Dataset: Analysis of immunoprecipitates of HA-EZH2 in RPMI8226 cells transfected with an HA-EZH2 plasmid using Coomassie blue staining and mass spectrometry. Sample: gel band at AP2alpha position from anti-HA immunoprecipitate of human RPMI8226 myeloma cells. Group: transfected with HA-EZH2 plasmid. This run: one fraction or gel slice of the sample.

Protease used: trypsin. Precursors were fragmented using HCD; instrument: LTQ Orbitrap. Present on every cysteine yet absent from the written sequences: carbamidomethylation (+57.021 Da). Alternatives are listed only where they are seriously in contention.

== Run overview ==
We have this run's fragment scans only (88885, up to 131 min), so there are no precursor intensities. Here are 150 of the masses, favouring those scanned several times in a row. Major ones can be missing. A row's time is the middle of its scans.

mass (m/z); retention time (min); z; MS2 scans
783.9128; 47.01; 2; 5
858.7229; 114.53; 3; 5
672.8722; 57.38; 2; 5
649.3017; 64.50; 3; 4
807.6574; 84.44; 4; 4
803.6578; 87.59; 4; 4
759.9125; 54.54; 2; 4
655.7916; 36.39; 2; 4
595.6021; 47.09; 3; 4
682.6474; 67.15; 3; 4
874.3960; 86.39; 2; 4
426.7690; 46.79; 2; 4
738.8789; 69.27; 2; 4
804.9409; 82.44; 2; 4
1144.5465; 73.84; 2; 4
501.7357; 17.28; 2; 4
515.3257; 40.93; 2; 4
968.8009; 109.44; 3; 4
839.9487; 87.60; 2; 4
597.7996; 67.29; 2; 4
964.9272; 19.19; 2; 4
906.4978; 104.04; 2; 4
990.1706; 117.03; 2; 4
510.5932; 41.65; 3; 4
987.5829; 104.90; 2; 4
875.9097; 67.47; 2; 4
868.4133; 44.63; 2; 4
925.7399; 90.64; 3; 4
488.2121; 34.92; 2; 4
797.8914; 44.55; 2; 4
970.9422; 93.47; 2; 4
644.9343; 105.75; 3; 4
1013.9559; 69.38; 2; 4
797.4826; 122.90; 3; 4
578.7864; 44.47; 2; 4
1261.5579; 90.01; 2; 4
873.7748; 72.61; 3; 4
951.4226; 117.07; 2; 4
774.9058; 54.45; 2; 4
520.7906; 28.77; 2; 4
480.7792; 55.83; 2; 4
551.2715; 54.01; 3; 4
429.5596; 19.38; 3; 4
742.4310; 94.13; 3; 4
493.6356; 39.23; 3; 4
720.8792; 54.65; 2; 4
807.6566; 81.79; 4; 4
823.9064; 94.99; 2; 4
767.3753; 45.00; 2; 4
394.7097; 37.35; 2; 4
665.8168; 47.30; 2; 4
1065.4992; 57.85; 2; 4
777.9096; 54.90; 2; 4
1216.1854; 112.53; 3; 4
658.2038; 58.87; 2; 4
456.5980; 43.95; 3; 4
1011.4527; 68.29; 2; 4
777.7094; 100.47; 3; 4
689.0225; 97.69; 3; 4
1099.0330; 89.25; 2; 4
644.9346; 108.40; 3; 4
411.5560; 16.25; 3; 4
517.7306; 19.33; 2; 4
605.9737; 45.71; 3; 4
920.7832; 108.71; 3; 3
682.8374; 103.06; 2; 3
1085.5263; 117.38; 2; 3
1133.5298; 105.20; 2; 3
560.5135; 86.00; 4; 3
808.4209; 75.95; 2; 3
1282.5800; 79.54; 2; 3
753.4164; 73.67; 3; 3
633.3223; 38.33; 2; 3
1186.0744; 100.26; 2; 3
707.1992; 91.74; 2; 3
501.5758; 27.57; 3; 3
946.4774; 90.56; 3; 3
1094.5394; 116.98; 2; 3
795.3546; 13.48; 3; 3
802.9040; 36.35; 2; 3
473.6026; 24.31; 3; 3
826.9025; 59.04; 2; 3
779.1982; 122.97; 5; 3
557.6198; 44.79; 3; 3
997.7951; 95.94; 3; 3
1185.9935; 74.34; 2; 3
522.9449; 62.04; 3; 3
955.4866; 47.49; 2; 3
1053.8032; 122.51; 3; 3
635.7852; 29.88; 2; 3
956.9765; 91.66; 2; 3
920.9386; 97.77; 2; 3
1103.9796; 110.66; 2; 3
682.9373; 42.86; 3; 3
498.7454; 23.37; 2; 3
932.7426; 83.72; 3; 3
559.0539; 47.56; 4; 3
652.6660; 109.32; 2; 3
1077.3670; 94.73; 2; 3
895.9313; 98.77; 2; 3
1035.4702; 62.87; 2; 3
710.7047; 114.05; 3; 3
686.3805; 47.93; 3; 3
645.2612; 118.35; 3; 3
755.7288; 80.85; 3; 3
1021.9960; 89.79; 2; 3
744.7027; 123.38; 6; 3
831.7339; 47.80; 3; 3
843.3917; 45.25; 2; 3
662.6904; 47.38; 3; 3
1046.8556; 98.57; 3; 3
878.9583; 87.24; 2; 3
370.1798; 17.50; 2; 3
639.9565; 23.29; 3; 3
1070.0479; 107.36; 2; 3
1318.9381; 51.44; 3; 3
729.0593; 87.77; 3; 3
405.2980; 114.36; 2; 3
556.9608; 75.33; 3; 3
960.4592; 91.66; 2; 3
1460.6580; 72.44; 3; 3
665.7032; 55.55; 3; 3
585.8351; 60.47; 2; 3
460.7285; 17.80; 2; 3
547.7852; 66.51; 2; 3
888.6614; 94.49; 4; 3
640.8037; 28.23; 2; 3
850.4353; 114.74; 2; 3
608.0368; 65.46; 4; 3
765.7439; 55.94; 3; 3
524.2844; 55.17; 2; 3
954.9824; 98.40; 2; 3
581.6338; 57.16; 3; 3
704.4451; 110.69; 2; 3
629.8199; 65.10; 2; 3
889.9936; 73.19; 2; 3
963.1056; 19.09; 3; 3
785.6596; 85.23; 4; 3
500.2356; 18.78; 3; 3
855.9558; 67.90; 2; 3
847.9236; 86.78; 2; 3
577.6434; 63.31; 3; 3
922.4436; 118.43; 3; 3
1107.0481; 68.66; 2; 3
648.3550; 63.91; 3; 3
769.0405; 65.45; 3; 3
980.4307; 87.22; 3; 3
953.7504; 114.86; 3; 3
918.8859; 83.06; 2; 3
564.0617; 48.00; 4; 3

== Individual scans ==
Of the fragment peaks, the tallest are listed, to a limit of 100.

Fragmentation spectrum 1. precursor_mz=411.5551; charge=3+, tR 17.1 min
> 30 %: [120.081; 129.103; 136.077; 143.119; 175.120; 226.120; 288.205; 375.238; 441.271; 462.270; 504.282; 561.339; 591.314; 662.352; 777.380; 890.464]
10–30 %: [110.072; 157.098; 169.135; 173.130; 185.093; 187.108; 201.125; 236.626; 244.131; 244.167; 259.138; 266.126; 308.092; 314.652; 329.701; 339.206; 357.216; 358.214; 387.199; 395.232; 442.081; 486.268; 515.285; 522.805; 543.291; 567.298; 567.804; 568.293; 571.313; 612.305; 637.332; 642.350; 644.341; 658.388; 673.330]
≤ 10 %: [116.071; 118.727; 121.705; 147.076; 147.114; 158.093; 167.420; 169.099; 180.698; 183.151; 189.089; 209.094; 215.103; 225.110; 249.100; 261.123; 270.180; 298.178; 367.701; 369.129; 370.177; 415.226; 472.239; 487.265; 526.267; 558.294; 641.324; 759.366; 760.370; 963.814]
Sequence: VDKLDASESLR
P(correct): 0.99
From: Clathrin heavy chain 1 (CLTC, Q00610)
Peak identities: 158.093 y1-NH3; 175.120 y1; 187.108 a2; 215.103 b2; 244.131 y4-NH3(2+); 288.205 y2; 357.216 int DKL; 358.214 y3-NH3; 375.238 y3; 486.268 y4-H2O; 504.282 y4; 558.294 y10-H2O(2+); 567.298 y10(2+); 567.804 y10(2+) M+1; 571.313 b5; 591.314 y5; 642.350 b6; 644.341 y6-H2O; 662.352 y6; 759.366 y7-H2O; 777.380 y7; 890.464 y8

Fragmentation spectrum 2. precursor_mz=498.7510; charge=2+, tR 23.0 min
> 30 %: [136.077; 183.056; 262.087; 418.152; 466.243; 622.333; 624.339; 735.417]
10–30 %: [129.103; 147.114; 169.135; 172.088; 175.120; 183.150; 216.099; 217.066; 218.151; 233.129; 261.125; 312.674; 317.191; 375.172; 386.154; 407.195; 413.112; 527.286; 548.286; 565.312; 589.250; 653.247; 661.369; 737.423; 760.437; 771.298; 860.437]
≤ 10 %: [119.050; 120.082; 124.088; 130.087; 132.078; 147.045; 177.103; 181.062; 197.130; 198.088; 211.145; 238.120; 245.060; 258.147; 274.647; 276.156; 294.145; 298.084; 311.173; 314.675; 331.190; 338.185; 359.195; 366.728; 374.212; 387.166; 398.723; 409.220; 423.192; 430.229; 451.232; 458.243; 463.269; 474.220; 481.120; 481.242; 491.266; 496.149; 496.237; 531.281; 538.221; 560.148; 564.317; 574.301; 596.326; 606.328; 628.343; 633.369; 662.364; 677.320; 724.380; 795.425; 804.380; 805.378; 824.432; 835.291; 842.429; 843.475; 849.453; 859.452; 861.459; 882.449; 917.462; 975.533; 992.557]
Sequence: M(ox)NLGVGAYR
P(correct): 0.99
From: Aspartate aminotransferase, mitochondrial (GOT2, P00505)
Peak identities: 136.077 imm(Y); 175.120 y1; 198.088 b2-CH4SO; 245.060 b2-NH3; 262.087 b2; 274.647 y5-NH3(2+); 311.173 b3-CH4SO; 338.185 y2; 375.172 b3; 409.220 y3; 466.243 y4; 548.286 y5-NH3; 565.312 y5; 622.333 y6; 735.417 y7; 804.380 b8-H2O; 849.453 y8
Further peaks fit a co-eluting peptide: YPIPPPDAK (2+, m/z 499.27): 147.114 y1; 218.151 y2; 261.125 b2; 374.212 b3; 430.229 y4; 527.286 y5; 624.339 y6; 737.423 y7

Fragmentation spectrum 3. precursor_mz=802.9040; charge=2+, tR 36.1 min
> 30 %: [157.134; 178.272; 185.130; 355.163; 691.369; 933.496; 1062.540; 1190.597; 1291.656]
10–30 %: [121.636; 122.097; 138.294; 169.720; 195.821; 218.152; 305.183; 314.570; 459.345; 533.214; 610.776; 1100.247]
Sequence: LAETQEEISAEVSAK
P(correct): 0.99
From: Putative RNA-binding protein Luc7-like 1 (LUC7L, Q9NQ29)
Peak identities: 157.134 a2; 185.130 b2; 218.152 y2; 305.183 y3; 691.369 y7; 933.496 y9; 1062.540 y10; 1190.597 y11; 1291.656 y12

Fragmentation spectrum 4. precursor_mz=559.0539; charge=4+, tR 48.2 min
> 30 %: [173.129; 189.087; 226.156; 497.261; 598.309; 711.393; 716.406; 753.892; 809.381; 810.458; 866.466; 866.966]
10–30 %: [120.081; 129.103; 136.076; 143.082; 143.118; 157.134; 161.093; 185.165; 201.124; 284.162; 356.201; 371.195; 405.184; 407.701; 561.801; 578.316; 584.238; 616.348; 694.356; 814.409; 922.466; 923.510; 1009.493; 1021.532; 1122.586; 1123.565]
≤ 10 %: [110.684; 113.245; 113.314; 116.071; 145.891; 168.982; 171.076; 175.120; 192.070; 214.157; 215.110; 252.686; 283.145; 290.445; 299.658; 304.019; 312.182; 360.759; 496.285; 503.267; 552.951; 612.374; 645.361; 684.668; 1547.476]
Sequence: TSISIPKPGQDGEIVITGQHR
P(correct): 0.90
From: Isoform 2 of Activating signal cointegrator 1 complex subunit 1 (ASCC1, Q8N9N2-2) (or a close relative)
Peak identities: 161.093 a2; 171.076 b2-H2O; 173.129 int SI-CO; 175.120 y1; 189.087 b2; 201.124 int SI; 226.156 int PK; 284.162 b3-H2O; 299.658 y5(2+); 312.182 y2; 356.201 y6(2+); 371.195 b4-H2O; 496.285 b10-H2O(2+); 497.261 y4; 584.238 int PGQDGE; 598.309 y5; 711.393 y6; 753.892 y14(2+); 810.458 y7; 866.466 y16(2+); 866.966 y16(2+) M+1; 1021.532 b20-NH3(2+)

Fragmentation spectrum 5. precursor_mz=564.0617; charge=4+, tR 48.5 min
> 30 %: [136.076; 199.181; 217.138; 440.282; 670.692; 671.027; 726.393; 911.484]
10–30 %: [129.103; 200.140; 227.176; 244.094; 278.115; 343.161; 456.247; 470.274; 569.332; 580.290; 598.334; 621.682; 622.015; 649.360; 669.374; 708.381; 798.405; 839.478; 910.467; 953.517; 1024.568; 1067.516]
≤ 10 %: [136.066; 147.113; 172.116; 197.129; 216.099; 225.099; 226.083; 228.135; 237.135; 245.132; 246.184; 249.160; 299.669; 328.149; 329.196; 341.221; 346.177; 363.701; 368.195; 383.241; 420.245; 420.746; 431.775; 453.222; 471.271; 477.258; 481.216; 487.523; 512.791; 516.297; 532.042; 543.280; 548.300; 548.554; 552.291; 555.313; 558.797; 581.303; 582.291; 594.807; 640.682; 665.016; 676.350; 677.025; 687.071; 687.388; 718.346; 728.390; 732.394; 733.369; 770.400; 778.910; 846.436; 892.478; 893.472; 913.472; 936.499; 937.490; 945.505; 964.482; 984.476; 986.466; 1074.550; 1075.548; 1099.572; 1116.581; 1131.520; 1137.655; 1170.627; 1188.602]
Sequence: IINEVKPTEIYNLGAQSHVK
P(correct): 0.99
From: GDP-mannose 4,6 dehydratase (GMDS, O60547)
Peak identities: 129.103 y1-H2O; 136.076 imm(Y); 147.113 y1; 199.181 a2; 200.140 int IN-CO; 216.099 int QS; 225.099 int SH; 226.083 int NE-H2O; 227.176 b2; 228.135 int IN; 237.135 int HV; 244.094 int NE; 246.184 y2; 278.115 int YN; 299.669 y5(2+); 328.149 int PTE; 341.221 b3; 343.161 int NEV; 363.701 y7(2+); 383.241 y3; 420.245 y8(2+); 420.746 y8(2+) M+1; 456.247 int INEV; 470.274 y4; 477.258 y9(2+); 512.791 b9(2+); 558.797 y10(2+); 569.332 b5; 581.303 y5-NH3; 598.334 y5; 669.374 y6; 676.350 y18(3+); 708.381 y7-H2O; 718.346 int PTEIYN; 726.393 y7; 770.400 y14-NH3(2+); 778.910 y14(2+); 839.478 y8; 892.478 b16(2+); 936.499 y9-NH3; 953.517 y9; 1024.568 b9; 1099.572 y10-NH3; 1116.581 y10; 1137.655 b10

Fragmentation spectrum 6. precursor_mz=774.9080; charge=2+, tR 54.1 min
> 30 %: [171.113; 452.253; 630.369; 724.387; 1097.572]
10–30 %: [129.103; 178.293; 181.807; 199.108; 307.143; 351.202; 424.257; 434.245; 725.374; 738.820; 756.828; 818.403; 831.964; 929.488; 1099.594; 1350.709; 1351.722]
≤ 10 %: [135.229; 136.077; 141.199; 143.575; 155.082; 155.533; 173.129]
Sequence: TPPGVPAPSDPLLCK
P(correct): 0.90
From: RNA-binding motif, single-stranded-interacting protein 2 (RBMS2, Q15434)
Peak identities: 129.103 y1-H2O; 155.082 int PG; 171.113 a2; 199.108 b2; 307.143 y2; 351.202 int PPGV; 424.257 a5; 434.245 b5-H2O; 452.253 b5; 630.369 y5; 724.387 y14(2+); 929.488 y8; 1097.572 y10; 1350.709 y13; 1351.722 y13 M+1

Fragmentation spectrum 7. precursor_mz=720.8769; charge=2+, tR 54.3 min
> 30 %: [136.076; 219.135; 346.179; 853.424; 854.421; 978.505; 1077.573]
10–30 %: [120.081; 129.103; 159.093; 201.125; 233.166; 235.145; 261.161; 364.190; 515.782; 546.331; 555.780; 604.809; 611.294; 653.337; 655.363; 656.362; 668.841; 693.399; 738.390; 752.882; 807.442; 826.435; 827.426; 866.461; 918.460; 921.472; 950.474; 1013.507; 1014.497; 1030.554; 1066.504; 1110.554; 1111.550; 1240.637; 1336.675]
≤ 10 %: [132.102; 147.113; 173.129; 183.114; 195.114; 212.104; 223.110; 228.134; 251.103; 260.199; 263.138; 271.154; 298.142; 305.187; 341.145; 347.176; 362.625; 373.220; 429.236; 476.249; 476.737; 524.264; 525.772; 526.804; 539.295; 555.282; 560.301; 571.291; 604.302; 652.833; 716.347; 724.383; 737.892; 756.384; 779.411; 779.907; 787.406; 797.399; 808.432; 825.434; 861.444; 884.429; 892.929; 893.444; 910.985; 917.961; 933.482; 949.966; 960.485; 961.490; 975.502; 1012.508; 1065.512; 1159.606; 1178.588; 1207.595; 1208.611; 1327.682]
Sequence: LSYVGNNFGTGALK
P(correct): 0.99
From: DNA-directed RNA polymerase I subunit RPA49 (POLR1E, Q9GZS1)
Peak identities: 120.081 imm(F); 129.103 y1-H2O; 136.076 imm(Y); 147.113 y1; 173.129 a2; 183.114 b2-H2O; 201.125 b2; 260.199 y2; 346.179 b3-H2O; 364.190 b3; 539.295 y11(2+); 546.331 y6; 693.399 y7; 807.442 y8; 921.472 y9; 960.485 y10-H2O; 961.490 y10-NH3; 978.505 y10; 1077.573 y11; 1240.637 y12; 1327.682 y13
Further peaks fit a co-eluting peptide: GGRPNEIEPPPPEMPPWQK (3+, m/z 719.36): 271.154 b3; 611.294 b6; 655.363 y5; 724.383 b7; 853.424 b8; 950.474 b9

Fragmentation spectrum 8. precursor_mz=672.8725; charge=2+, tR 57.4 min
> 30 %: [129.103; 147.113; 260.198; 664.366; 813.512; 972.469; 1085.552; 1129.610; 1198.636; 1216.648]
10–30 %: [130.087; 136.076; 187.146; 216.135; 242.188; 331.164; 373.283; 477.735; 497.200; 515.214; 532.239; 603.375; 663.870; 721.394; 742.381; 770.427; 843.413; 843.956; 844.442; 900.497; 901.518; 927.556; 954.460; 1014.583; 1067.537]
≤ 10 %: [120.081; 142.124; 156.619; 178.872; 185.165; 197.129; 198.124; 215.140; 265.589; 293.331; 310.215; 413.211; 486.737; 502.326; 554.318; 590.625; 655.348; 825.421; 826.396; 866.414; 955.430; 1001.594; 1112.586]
Sequence: KSDSNPLTEILK
P(correct): 0.99
From: Splicing factor 45 (RBM17, Q96I25)
Peak identities: 129.103 y1-H2O; 130.087 y1-NH3; 147.113 y1; 187.146 int LT-CO; 197.129 int LT-H2O; 198.124 b2-H2O; 215.140 int LT; 216.135 b2; 242.188 y2-H2O; 260.198 y2; 331.164 b3; 373.283 y3; 413.211 b8-H2O(2+); 477.735 b9-H2O(2+); 486.737 b9(2+); 502.326 y4; 515.214 b5-NH3; 532.239 b5; 554.318 int PLTEI; 603.375 y5; 663.870 prec-H2O(2+); 664.366 prec-NH3(2+); 742.381 b7; 813.512 y7; 825.421 b8-H2O; 826.396 b8-NH3; 927.556 y8; 954.460 b9-H2O; 972.469 b9; 1014.583 y9; 1067.537 b10-H2O; 1085.552 b10; 1112.586 y10-NH3; 1129.610 y10; 1198.636 b11; 1216.648 y11

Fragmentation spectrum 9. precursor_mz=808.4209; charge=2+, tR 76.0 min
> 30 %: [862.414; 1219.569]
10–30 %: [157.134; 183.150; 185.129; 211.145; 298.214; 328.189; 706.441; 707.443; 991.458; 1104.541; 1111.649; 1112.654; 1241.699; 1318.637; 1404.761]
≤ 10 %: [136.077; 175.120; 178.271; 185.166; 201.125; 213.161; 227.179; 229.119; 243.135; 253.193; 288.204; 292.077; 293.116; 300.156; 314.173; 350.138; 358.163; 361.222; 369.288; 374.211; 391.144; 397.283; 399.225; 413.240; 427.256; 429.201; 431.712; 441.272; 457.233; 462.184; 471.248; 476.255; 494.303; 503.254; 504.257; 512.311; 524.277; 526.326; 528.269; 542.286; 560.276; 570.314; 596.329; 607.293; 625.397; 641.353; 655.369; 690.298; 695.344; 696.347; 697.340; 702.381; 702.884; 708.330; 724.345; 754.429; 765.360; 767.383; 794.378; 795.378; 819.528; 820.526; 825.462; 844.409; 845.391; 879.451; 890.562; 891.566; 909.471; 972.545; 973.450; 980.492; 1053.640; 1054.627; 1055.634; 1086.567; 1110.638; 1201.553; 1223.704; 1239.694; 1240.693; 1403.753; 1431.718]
Sequence: AILVDLEPGTMDSVR
P(correct): 0.99
From: Tubulin beta chain (TUBB, P07437) (or a close relative)
Peak identities: 157.134 a2; 175.120 y1; 185.129 b2; 185.166 int LV-CO; 201.125 int DL-CO; 213.161 int LV; 227.179 int IL; 229.119 int DL; 243.135 int LE; 298.214 b3; 328.189 int LVD; 358.163 int DLE; 361.222 y3; 369.288 a4; 397.283 b4; 431.712 y8(2+); 441.272 int ILVD; 457.233 int VDLE; 494.303 b5-H2O; 512.311 b5; 607.293 y5; 625.397 b6; 765.360 y7; 844.409 y8-H2O; 845.391 y8-NH3; 862.414 y8; 973.450 y9-H2O; 991.458 y9; 1104.541 y10; 1201.553 y11-H2O; 1219.569 y11; 1318.637 y12; 1431.718 y13

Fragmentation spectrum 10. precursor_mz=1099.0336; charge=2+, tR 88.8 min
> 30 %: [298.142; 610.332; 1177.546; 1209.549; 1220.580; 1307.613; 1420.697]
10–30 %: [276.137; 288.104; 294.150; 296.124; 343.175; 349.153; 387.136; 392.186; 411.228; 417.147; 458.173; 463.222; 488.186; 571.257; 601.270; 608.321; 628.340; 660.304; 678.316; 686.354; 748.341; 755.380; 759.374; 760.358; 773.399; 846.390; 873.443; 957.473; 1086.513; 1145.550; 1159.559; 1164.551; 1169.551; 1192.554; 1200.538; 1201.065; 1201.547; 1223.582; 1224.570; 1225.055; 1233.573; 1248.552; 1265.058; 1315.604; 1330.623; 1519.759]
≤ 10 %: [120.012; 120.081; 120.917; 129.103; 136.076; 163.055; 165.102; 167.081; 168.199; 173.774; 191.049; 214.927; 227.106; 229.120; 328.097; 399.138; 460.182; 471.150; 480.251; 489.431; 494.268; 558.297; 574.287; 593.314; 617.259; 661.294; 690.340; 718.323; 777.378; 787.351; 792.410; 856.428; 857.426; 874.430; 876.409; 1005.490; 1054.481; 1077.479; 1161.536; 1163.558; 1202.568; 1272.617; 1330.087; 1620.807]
Sequence: DLYANTVLSGGTTMYPGIAD(-h2o)R
P(correct): 0.85
From: Actin, cytoplasmic 1 (ACTB, P60709) (or a close relative)
Peak identities: 136.076 imm(Y); 229.120 b2; 343.175 y3; 349.153 int YAN; 392.186 b3; 463.222 b4; 593.314 y6-NH3; 610.332 y6; 660.304 b6-H2O; 661.294 b6-NH3; 678.316 b6; 755.380 y7-H2O; 759.374 b7-H2O; 760.358 b7-NH3; 773.399 y7; 777.378 b7; 873.443 b8-NH3; 1005.490 y9; 1145.550 y11-H2O; 1163.558 y11; 1164.551 y11 M+1; 1202.568 y12-H2O; 1220.580 y12; 1307.613 y13; 1420.697 y14; 1519.759 y15; 1620.807 y16

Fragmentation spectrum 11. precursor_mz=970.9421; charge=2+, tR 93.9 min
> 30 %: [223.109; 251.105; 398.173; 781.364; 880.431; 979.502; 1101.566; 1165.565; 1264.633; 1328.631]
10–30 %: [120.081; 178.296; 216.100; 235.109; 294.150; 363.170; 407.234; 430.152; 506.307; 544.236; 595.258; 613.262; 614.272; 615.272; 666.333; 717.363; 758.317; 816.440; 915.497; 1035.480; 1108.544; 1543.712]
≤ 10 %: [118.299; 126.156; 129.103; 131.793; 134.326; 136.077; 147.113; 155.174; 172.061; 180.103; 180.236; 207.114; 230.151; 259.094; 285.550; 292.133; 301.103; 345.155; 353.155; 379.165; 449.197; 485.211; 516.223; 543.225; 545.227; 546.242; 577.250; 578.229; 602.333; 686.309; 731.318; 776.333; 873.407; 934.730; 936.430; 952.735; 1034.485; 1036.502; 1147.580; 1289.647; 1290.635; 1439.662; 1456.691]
Sequence: SYFSQYGEVVDCVIM(ox)K
P(correct): 0.99
From: DAZ-associated protein 1 (DAZAP1, Q96EP5)
Peak identities: 120.081 imm(F); 129.103 y1-H2O; 136.077 imm(Y); 147.113 y1; 207.114 int FS-CO; 216.100 int SQ; 223.109 a2; 230.151 y2-CH4SO; 235.109 int FS; 251.105 b2; 292.133 int QY; 294.150 y2; 345.155 int FSQ-H2O; 363.170 int FSQ; 379.165 int SQY; 398.173 b3; 407.234 y3; 485.211 b4; 506.307 y4; 595.258 b5-H2O; 602.333 y5-CH4SO; 613.262 b5; 666.333 y5; 717.363 y6-CH4SO; 758.317 b6-H2O; 776.333 b6; 781.364 y6; 880.431 y7; 915.497 y8-CH4SO; 979.502 y8; 1101.566 y10-CH4SO; 1108.544 y9; 1165.565 y10; 1264.633 y11-CH4SO; 1328.631 y11; 1439.662 y12-NH3; 1456.691 y12; 1543.712 y13

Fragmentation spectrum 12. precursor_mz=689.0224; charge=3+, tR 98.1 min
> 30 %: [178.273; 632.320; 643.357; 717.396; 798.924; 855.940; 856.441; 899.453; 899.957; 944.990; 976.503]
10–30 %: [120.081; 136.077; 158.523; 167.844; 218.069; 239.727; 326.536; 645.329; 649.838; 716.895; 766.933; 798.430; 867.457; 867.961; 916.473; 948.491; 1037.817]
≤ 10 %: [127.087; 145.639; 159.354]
Sequence: LGPSDYFGEIALLM(ox)NRPR
P(correct): 0.90
From: cAMP-dependent protein kinase type I-alpha regulatory subunit (PRKAR1A, P10644)
Peak identities: 120.081 imm(F); 136.077 imm(Y); 643.357 y11(2+); 716.895 y12(2+); 798.430 y13(2+); 855.940 y14(2+); 856.441 y14(2+) M+1; 867.457 y15-CH4SO(2+); 867.961 y15-CH4SO(2+) M+1; 899.453 y15(2+); 976.503 y17(2+)

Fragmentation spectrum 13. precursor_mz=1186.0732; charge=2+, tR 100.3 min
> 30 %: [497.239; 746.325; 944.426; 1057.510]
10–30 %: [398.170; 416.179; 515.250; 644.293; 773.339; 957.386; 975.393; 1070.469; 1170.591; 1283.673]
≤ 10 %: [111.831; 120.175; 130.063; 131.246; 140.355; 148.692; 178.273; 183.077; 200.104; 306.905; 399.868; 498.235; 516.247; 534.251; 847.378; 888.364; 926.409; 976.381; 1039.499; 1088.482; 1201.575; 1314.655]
Sequence: (ac)-SAQSVEEDSILIIPTPDEEEK
P(correct): 0.99
From: Zinc finger protein 24 (ZNF24, P17028)
Peak identities: 183.077 b2-H2O; 200.104 int AQ; 398.170 b4-H2O; 416.179 b4; 497.239 b5-H2O; 515.250 b5; 534.251 y4; 644.293 b6; 746.325 y6; 773.339 b7; 847.378 y7; 888.364 b8; 926.409 y8-H2O; 944.426 y8; 957.386 b9-H2O; 975.393 b9; 1039.499 y9-H2O; 1057.510 y9; 1070.469 b10-H2O; 1088.482 b10; 1170.591 y10; 1201.575 b11; 1283.673 y11; 1314.655 b12

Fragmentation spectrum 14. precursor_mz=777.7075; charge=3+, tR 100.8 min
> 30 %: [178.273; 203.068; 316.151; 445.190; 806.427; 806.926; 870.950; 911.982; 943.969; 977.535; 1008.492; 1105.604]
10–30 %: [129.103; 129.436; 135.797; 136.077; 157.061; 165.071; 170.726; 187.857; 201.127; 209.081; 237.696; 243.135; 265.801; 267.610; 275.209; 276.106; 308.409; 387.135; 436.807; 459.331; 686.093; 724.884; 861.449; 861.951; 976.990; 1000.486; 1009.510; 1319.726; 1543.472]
Sequence: SDLEM(ox)QYETLQEELM(ox)ALKK
P(correct): 0.99
From: Keratin, type I cytoskeletal 9 (KRT9, P35527) (or a close relative), a common contaminant
Peak identities: 129.103 y1-H2O; 136.077 imm(Y); 203.068 b2; 243.135 int LE; 275.209 y2; 316.151 b3; 445.190 b4; 459.331 y4; 724.884 y12(2+); 806.427 y13(2+); 806.926 y13(2+) M+1; 861.449 y14-H2O(2+); 861.951 y14-NH3(2+); 943.969 y15(2+); 977.535 y8; 1008.492 y16(2+); 1105.604 y9; 1319.726 y11

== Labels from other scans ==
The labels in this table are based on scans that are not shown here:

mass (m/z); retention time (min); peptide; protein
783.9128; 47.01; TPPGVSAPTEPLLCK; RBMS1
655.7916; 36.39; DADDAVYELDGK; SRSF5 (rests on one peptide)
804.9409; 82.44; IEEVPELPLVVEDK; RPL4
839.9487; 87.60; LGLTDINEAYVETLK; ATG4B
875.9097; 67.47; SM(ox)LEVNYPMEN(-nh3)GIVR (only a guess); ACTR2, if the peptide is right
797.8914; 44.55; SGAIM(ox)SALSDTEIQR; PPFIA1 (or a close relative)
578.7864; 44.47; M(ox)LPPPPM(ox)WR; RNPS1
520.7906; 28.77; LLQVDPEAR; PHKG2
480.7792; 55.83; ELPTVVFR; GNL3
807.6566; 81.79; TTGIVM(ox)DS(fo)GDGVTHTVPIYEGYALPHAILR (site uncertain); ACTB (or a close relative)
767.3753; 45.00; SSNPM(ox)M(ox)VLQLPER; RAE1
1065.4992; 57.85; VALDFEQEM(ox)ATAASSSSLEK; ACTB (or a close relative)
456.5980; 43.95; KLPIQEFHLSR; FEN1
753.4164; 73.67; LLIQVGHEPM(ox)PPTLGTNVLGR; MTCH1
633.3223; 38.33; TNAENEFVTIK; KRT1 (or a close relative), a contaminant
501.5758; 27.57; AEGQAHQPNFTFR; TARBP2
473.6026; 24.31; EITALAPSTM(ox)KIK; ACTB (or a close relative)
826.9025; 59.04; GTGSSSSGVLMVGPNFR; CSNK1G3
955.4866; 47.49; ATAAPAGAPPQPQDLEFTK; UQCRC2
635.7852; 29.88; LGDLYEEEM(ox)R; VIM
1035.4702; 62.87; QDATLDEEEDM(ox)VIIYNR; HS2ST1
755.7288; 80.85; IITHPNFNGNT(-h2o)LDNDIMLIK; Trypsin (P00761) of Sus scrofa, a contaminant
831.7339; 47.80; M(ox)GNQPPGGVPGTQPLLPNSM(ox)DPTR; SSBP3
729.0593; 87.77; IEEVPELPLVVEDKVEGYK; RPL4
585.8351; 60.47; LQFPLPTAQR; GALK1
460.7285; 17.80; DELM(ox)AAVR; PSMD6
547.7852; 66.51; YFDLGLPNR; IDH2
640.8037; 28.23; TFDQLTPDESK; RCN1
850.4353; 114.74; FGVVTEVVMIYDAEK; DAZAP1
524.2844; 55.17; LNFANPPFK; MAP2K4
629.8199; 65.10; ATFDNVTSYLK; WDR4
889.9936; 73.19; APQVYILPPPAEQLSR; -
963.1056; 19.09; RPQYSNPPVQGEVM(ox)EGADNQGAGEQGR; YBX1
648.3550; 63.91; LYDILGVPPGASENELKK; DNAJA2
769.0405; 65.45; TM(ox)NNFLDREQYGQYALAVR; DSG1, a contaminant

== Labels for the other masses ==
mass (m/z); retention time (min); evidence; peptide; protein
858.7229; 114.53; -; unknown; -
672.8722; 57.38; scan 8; KSDSNPLTEILK; RBM17
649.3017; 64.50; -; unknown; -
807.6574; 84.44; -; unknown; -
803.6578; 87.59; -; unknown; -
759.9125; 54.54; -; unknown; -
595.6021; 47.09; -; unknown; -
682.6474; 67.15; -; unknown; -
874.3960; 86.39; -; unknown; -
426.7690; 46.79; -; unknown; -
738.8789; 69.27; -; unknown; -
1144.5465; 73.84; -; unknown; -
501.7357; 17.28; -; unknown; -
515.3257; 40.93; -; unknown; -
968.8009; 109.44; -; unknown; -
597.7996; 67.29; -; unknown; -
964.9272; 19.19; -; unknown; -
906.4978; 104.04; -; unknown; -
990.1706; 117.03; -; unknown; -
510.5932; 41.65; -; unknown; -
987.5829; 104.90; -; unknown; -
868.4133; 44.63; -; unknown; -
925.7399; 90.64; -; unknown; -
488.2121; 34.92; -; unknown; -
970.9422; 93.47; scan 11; SYFSQYGEVVDCVIM(ox)K; DAZAP1
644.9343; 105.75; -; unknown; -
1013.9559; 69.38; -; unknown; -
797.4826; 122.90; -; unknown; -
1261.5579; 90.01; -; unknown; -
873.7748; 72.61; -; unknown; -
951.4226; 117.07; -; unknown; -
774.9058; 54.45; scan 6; TPPGVPAPSDPLLCK; RBMS2
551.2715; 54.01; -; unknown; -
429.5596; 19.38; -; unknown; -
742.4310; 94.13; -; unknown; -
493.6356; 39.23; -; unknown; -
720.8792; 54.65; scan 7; LSYVGNNFGTGALK; POLR1E
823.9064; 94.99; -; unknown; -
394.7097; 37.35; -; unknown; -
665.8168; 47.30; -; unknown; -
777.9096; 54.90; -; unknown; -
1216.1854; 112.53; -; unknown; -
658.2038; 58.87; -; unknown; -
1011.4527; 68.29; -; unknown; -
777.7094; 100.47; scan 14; SDLEM(ox)QYETLQEELM(ox)ALKK; KRT9 (or a close relative), a contaminant
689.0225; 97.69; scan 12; LGPSDYFGEIALLM(ox)NRPR; PRKAR1A
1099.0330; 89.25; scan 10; DLYANTVLSGGTTMYPGIAD(-h2o)R; ACTB (or a close relative)
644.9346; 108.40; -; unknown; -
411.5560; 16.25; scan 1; VDKLDASESLR; CLTC
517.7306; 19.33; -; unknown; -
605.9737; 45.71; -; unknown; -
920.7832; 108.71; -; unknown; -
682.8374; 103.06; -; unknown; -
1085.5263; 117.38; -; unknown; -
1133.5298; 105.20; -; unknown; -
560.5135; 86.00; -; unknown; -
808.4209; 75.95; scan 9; AILVDLEPGTMDSVR; TUBB (or a close relative)
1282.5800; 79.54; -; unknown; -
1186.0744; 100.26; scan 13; (ac)-SAQSVEEDSILIIPTPDEEEK; ZNF24
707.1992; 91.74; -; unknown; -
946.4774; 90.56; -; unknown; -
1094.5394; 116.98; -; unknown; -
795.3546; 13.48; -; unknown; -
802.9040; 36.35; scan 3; LAETQEEISAEVSAK; LUC7L
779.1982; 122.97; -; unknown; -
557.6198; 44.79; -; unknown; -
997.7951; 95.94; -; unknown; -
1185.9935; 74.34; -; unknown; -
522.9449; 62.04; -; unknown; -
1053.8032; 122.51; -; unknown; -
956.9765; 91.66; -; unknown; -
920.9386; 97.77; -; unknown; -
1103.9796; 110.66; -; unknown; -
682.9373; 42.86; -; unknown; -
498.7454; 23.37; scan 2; M(ox)NLGVGAYR; GOT2
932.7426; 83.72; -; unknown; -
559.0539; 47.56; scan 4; TSISIPKPGQDGEIVITGQHR; ASCC1 (or a close relative)
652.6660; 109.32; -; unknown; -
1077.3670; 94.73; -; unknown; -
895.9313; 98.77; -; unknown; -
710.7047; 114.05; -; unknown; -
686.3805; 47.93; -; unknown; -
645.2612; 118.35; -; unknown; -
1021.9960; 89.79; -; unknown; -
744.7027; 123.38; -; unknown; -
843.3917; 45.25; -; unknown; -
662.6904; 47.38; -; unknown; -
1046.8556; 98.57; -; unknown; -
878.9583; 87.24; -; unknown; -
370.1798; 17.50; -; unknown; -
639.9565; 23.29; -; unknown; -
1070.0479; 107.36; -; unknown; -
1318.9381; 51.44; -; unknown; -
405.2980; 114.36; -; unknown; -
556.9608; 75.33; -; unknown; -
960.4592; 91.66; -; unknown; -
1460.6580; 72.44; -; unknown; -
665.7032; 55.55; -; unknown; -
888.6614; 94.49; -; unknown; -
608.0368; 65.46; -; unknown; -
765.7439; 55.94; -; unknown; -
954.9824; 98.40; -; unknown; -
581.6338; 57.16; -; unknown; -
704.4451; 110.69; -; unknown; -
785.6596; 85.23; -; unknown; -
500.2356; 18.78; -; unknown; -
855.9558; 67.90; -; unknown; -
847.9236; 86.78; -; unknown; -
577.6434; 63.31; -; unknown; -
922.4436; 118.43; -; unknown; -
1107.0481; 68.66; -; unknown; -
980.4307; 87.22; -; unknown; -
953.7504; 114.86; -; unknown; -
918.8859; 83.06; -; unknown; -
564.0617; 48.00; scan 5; IINEVKPTEIYNLGAQSHVK; GMDS

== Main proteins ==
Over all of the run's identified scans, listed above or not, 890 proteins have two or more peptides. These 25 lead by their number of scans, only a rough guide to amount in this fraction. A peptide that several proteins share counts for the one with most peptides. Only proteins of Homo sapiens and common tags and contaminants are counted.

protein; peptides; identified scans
Actin, cytoplasmic 1 (ACTB, P60709); 168; 1883
Trypsin (P00761, Sus scrofa), a common contaminant; 41; 196
RNA-binding motif protein, X chromosome (RBMX, P38159); 58; 142
Y-box-binding protein 1 (YBX1, P67809); 33; 132
Elongation factor Tu, mitochondrial (TUFM, P49411); 46; 126
Interleukin enhancer-binding factor 2 (ILF2, Q12905); 34; 112
Keratin, type II cytoskeletal 1 (KRT1, P04264), a common contaminant; 57; 103
Actin-related protein 2 (ACTR2, P61160); 33; 85
Large ribosomal subunit protein uL3 (RPL3, P39023); 39; 83
Keratin, type I cytoskeletal 10 (KRT10, P13645), a common contaminant; 45; 75
SWI/SNF-related matrix-associated actin-dependent regulator of chromatin subfamily B member 1 (SMARCB1, Q12824); 26; 74
Tropomodulin-3 (TMOD3, Q9NYL9); 31; 71
Heterogeneous nuclear ribonucleoprotein D0 (HNRNPD, Q14103); 34; 69
Heterogeneous nuclear ribonucleoprotein F (HNRNPF, P52597); 21; 65
Protein FAM98B (FAM98B, Q52LJ0); 16; 61
Vimentin (VIM, P08670); 36; 58
Keratin, type II cytoskeletal 2 epidermal (KRT2, P35908), a common contaminant; 39; 57
Zinc finger protein ubi-d4 (DPF2, Q92785); 28; 53
Transcription factor AP-2-alpha (TFAP2A, P05549); 25; 52
Keratin, type I cytoskeletal 9 (KRT9, P35527), a common contaminant; 31; 51
Protein TFG (TFG, Q92734); 17; 51
Myosin-9 (MYH9, P35579); 39; 50
Zinc finger CCHC domain-containing protein 3 (ZCCHC3, Q9NUD5); 25; 50
Albumin (ALB, P02769, Bos taurus), a common contaminant; 35; 47
Tubulin beta chain (TUBB, P07437); 24; 46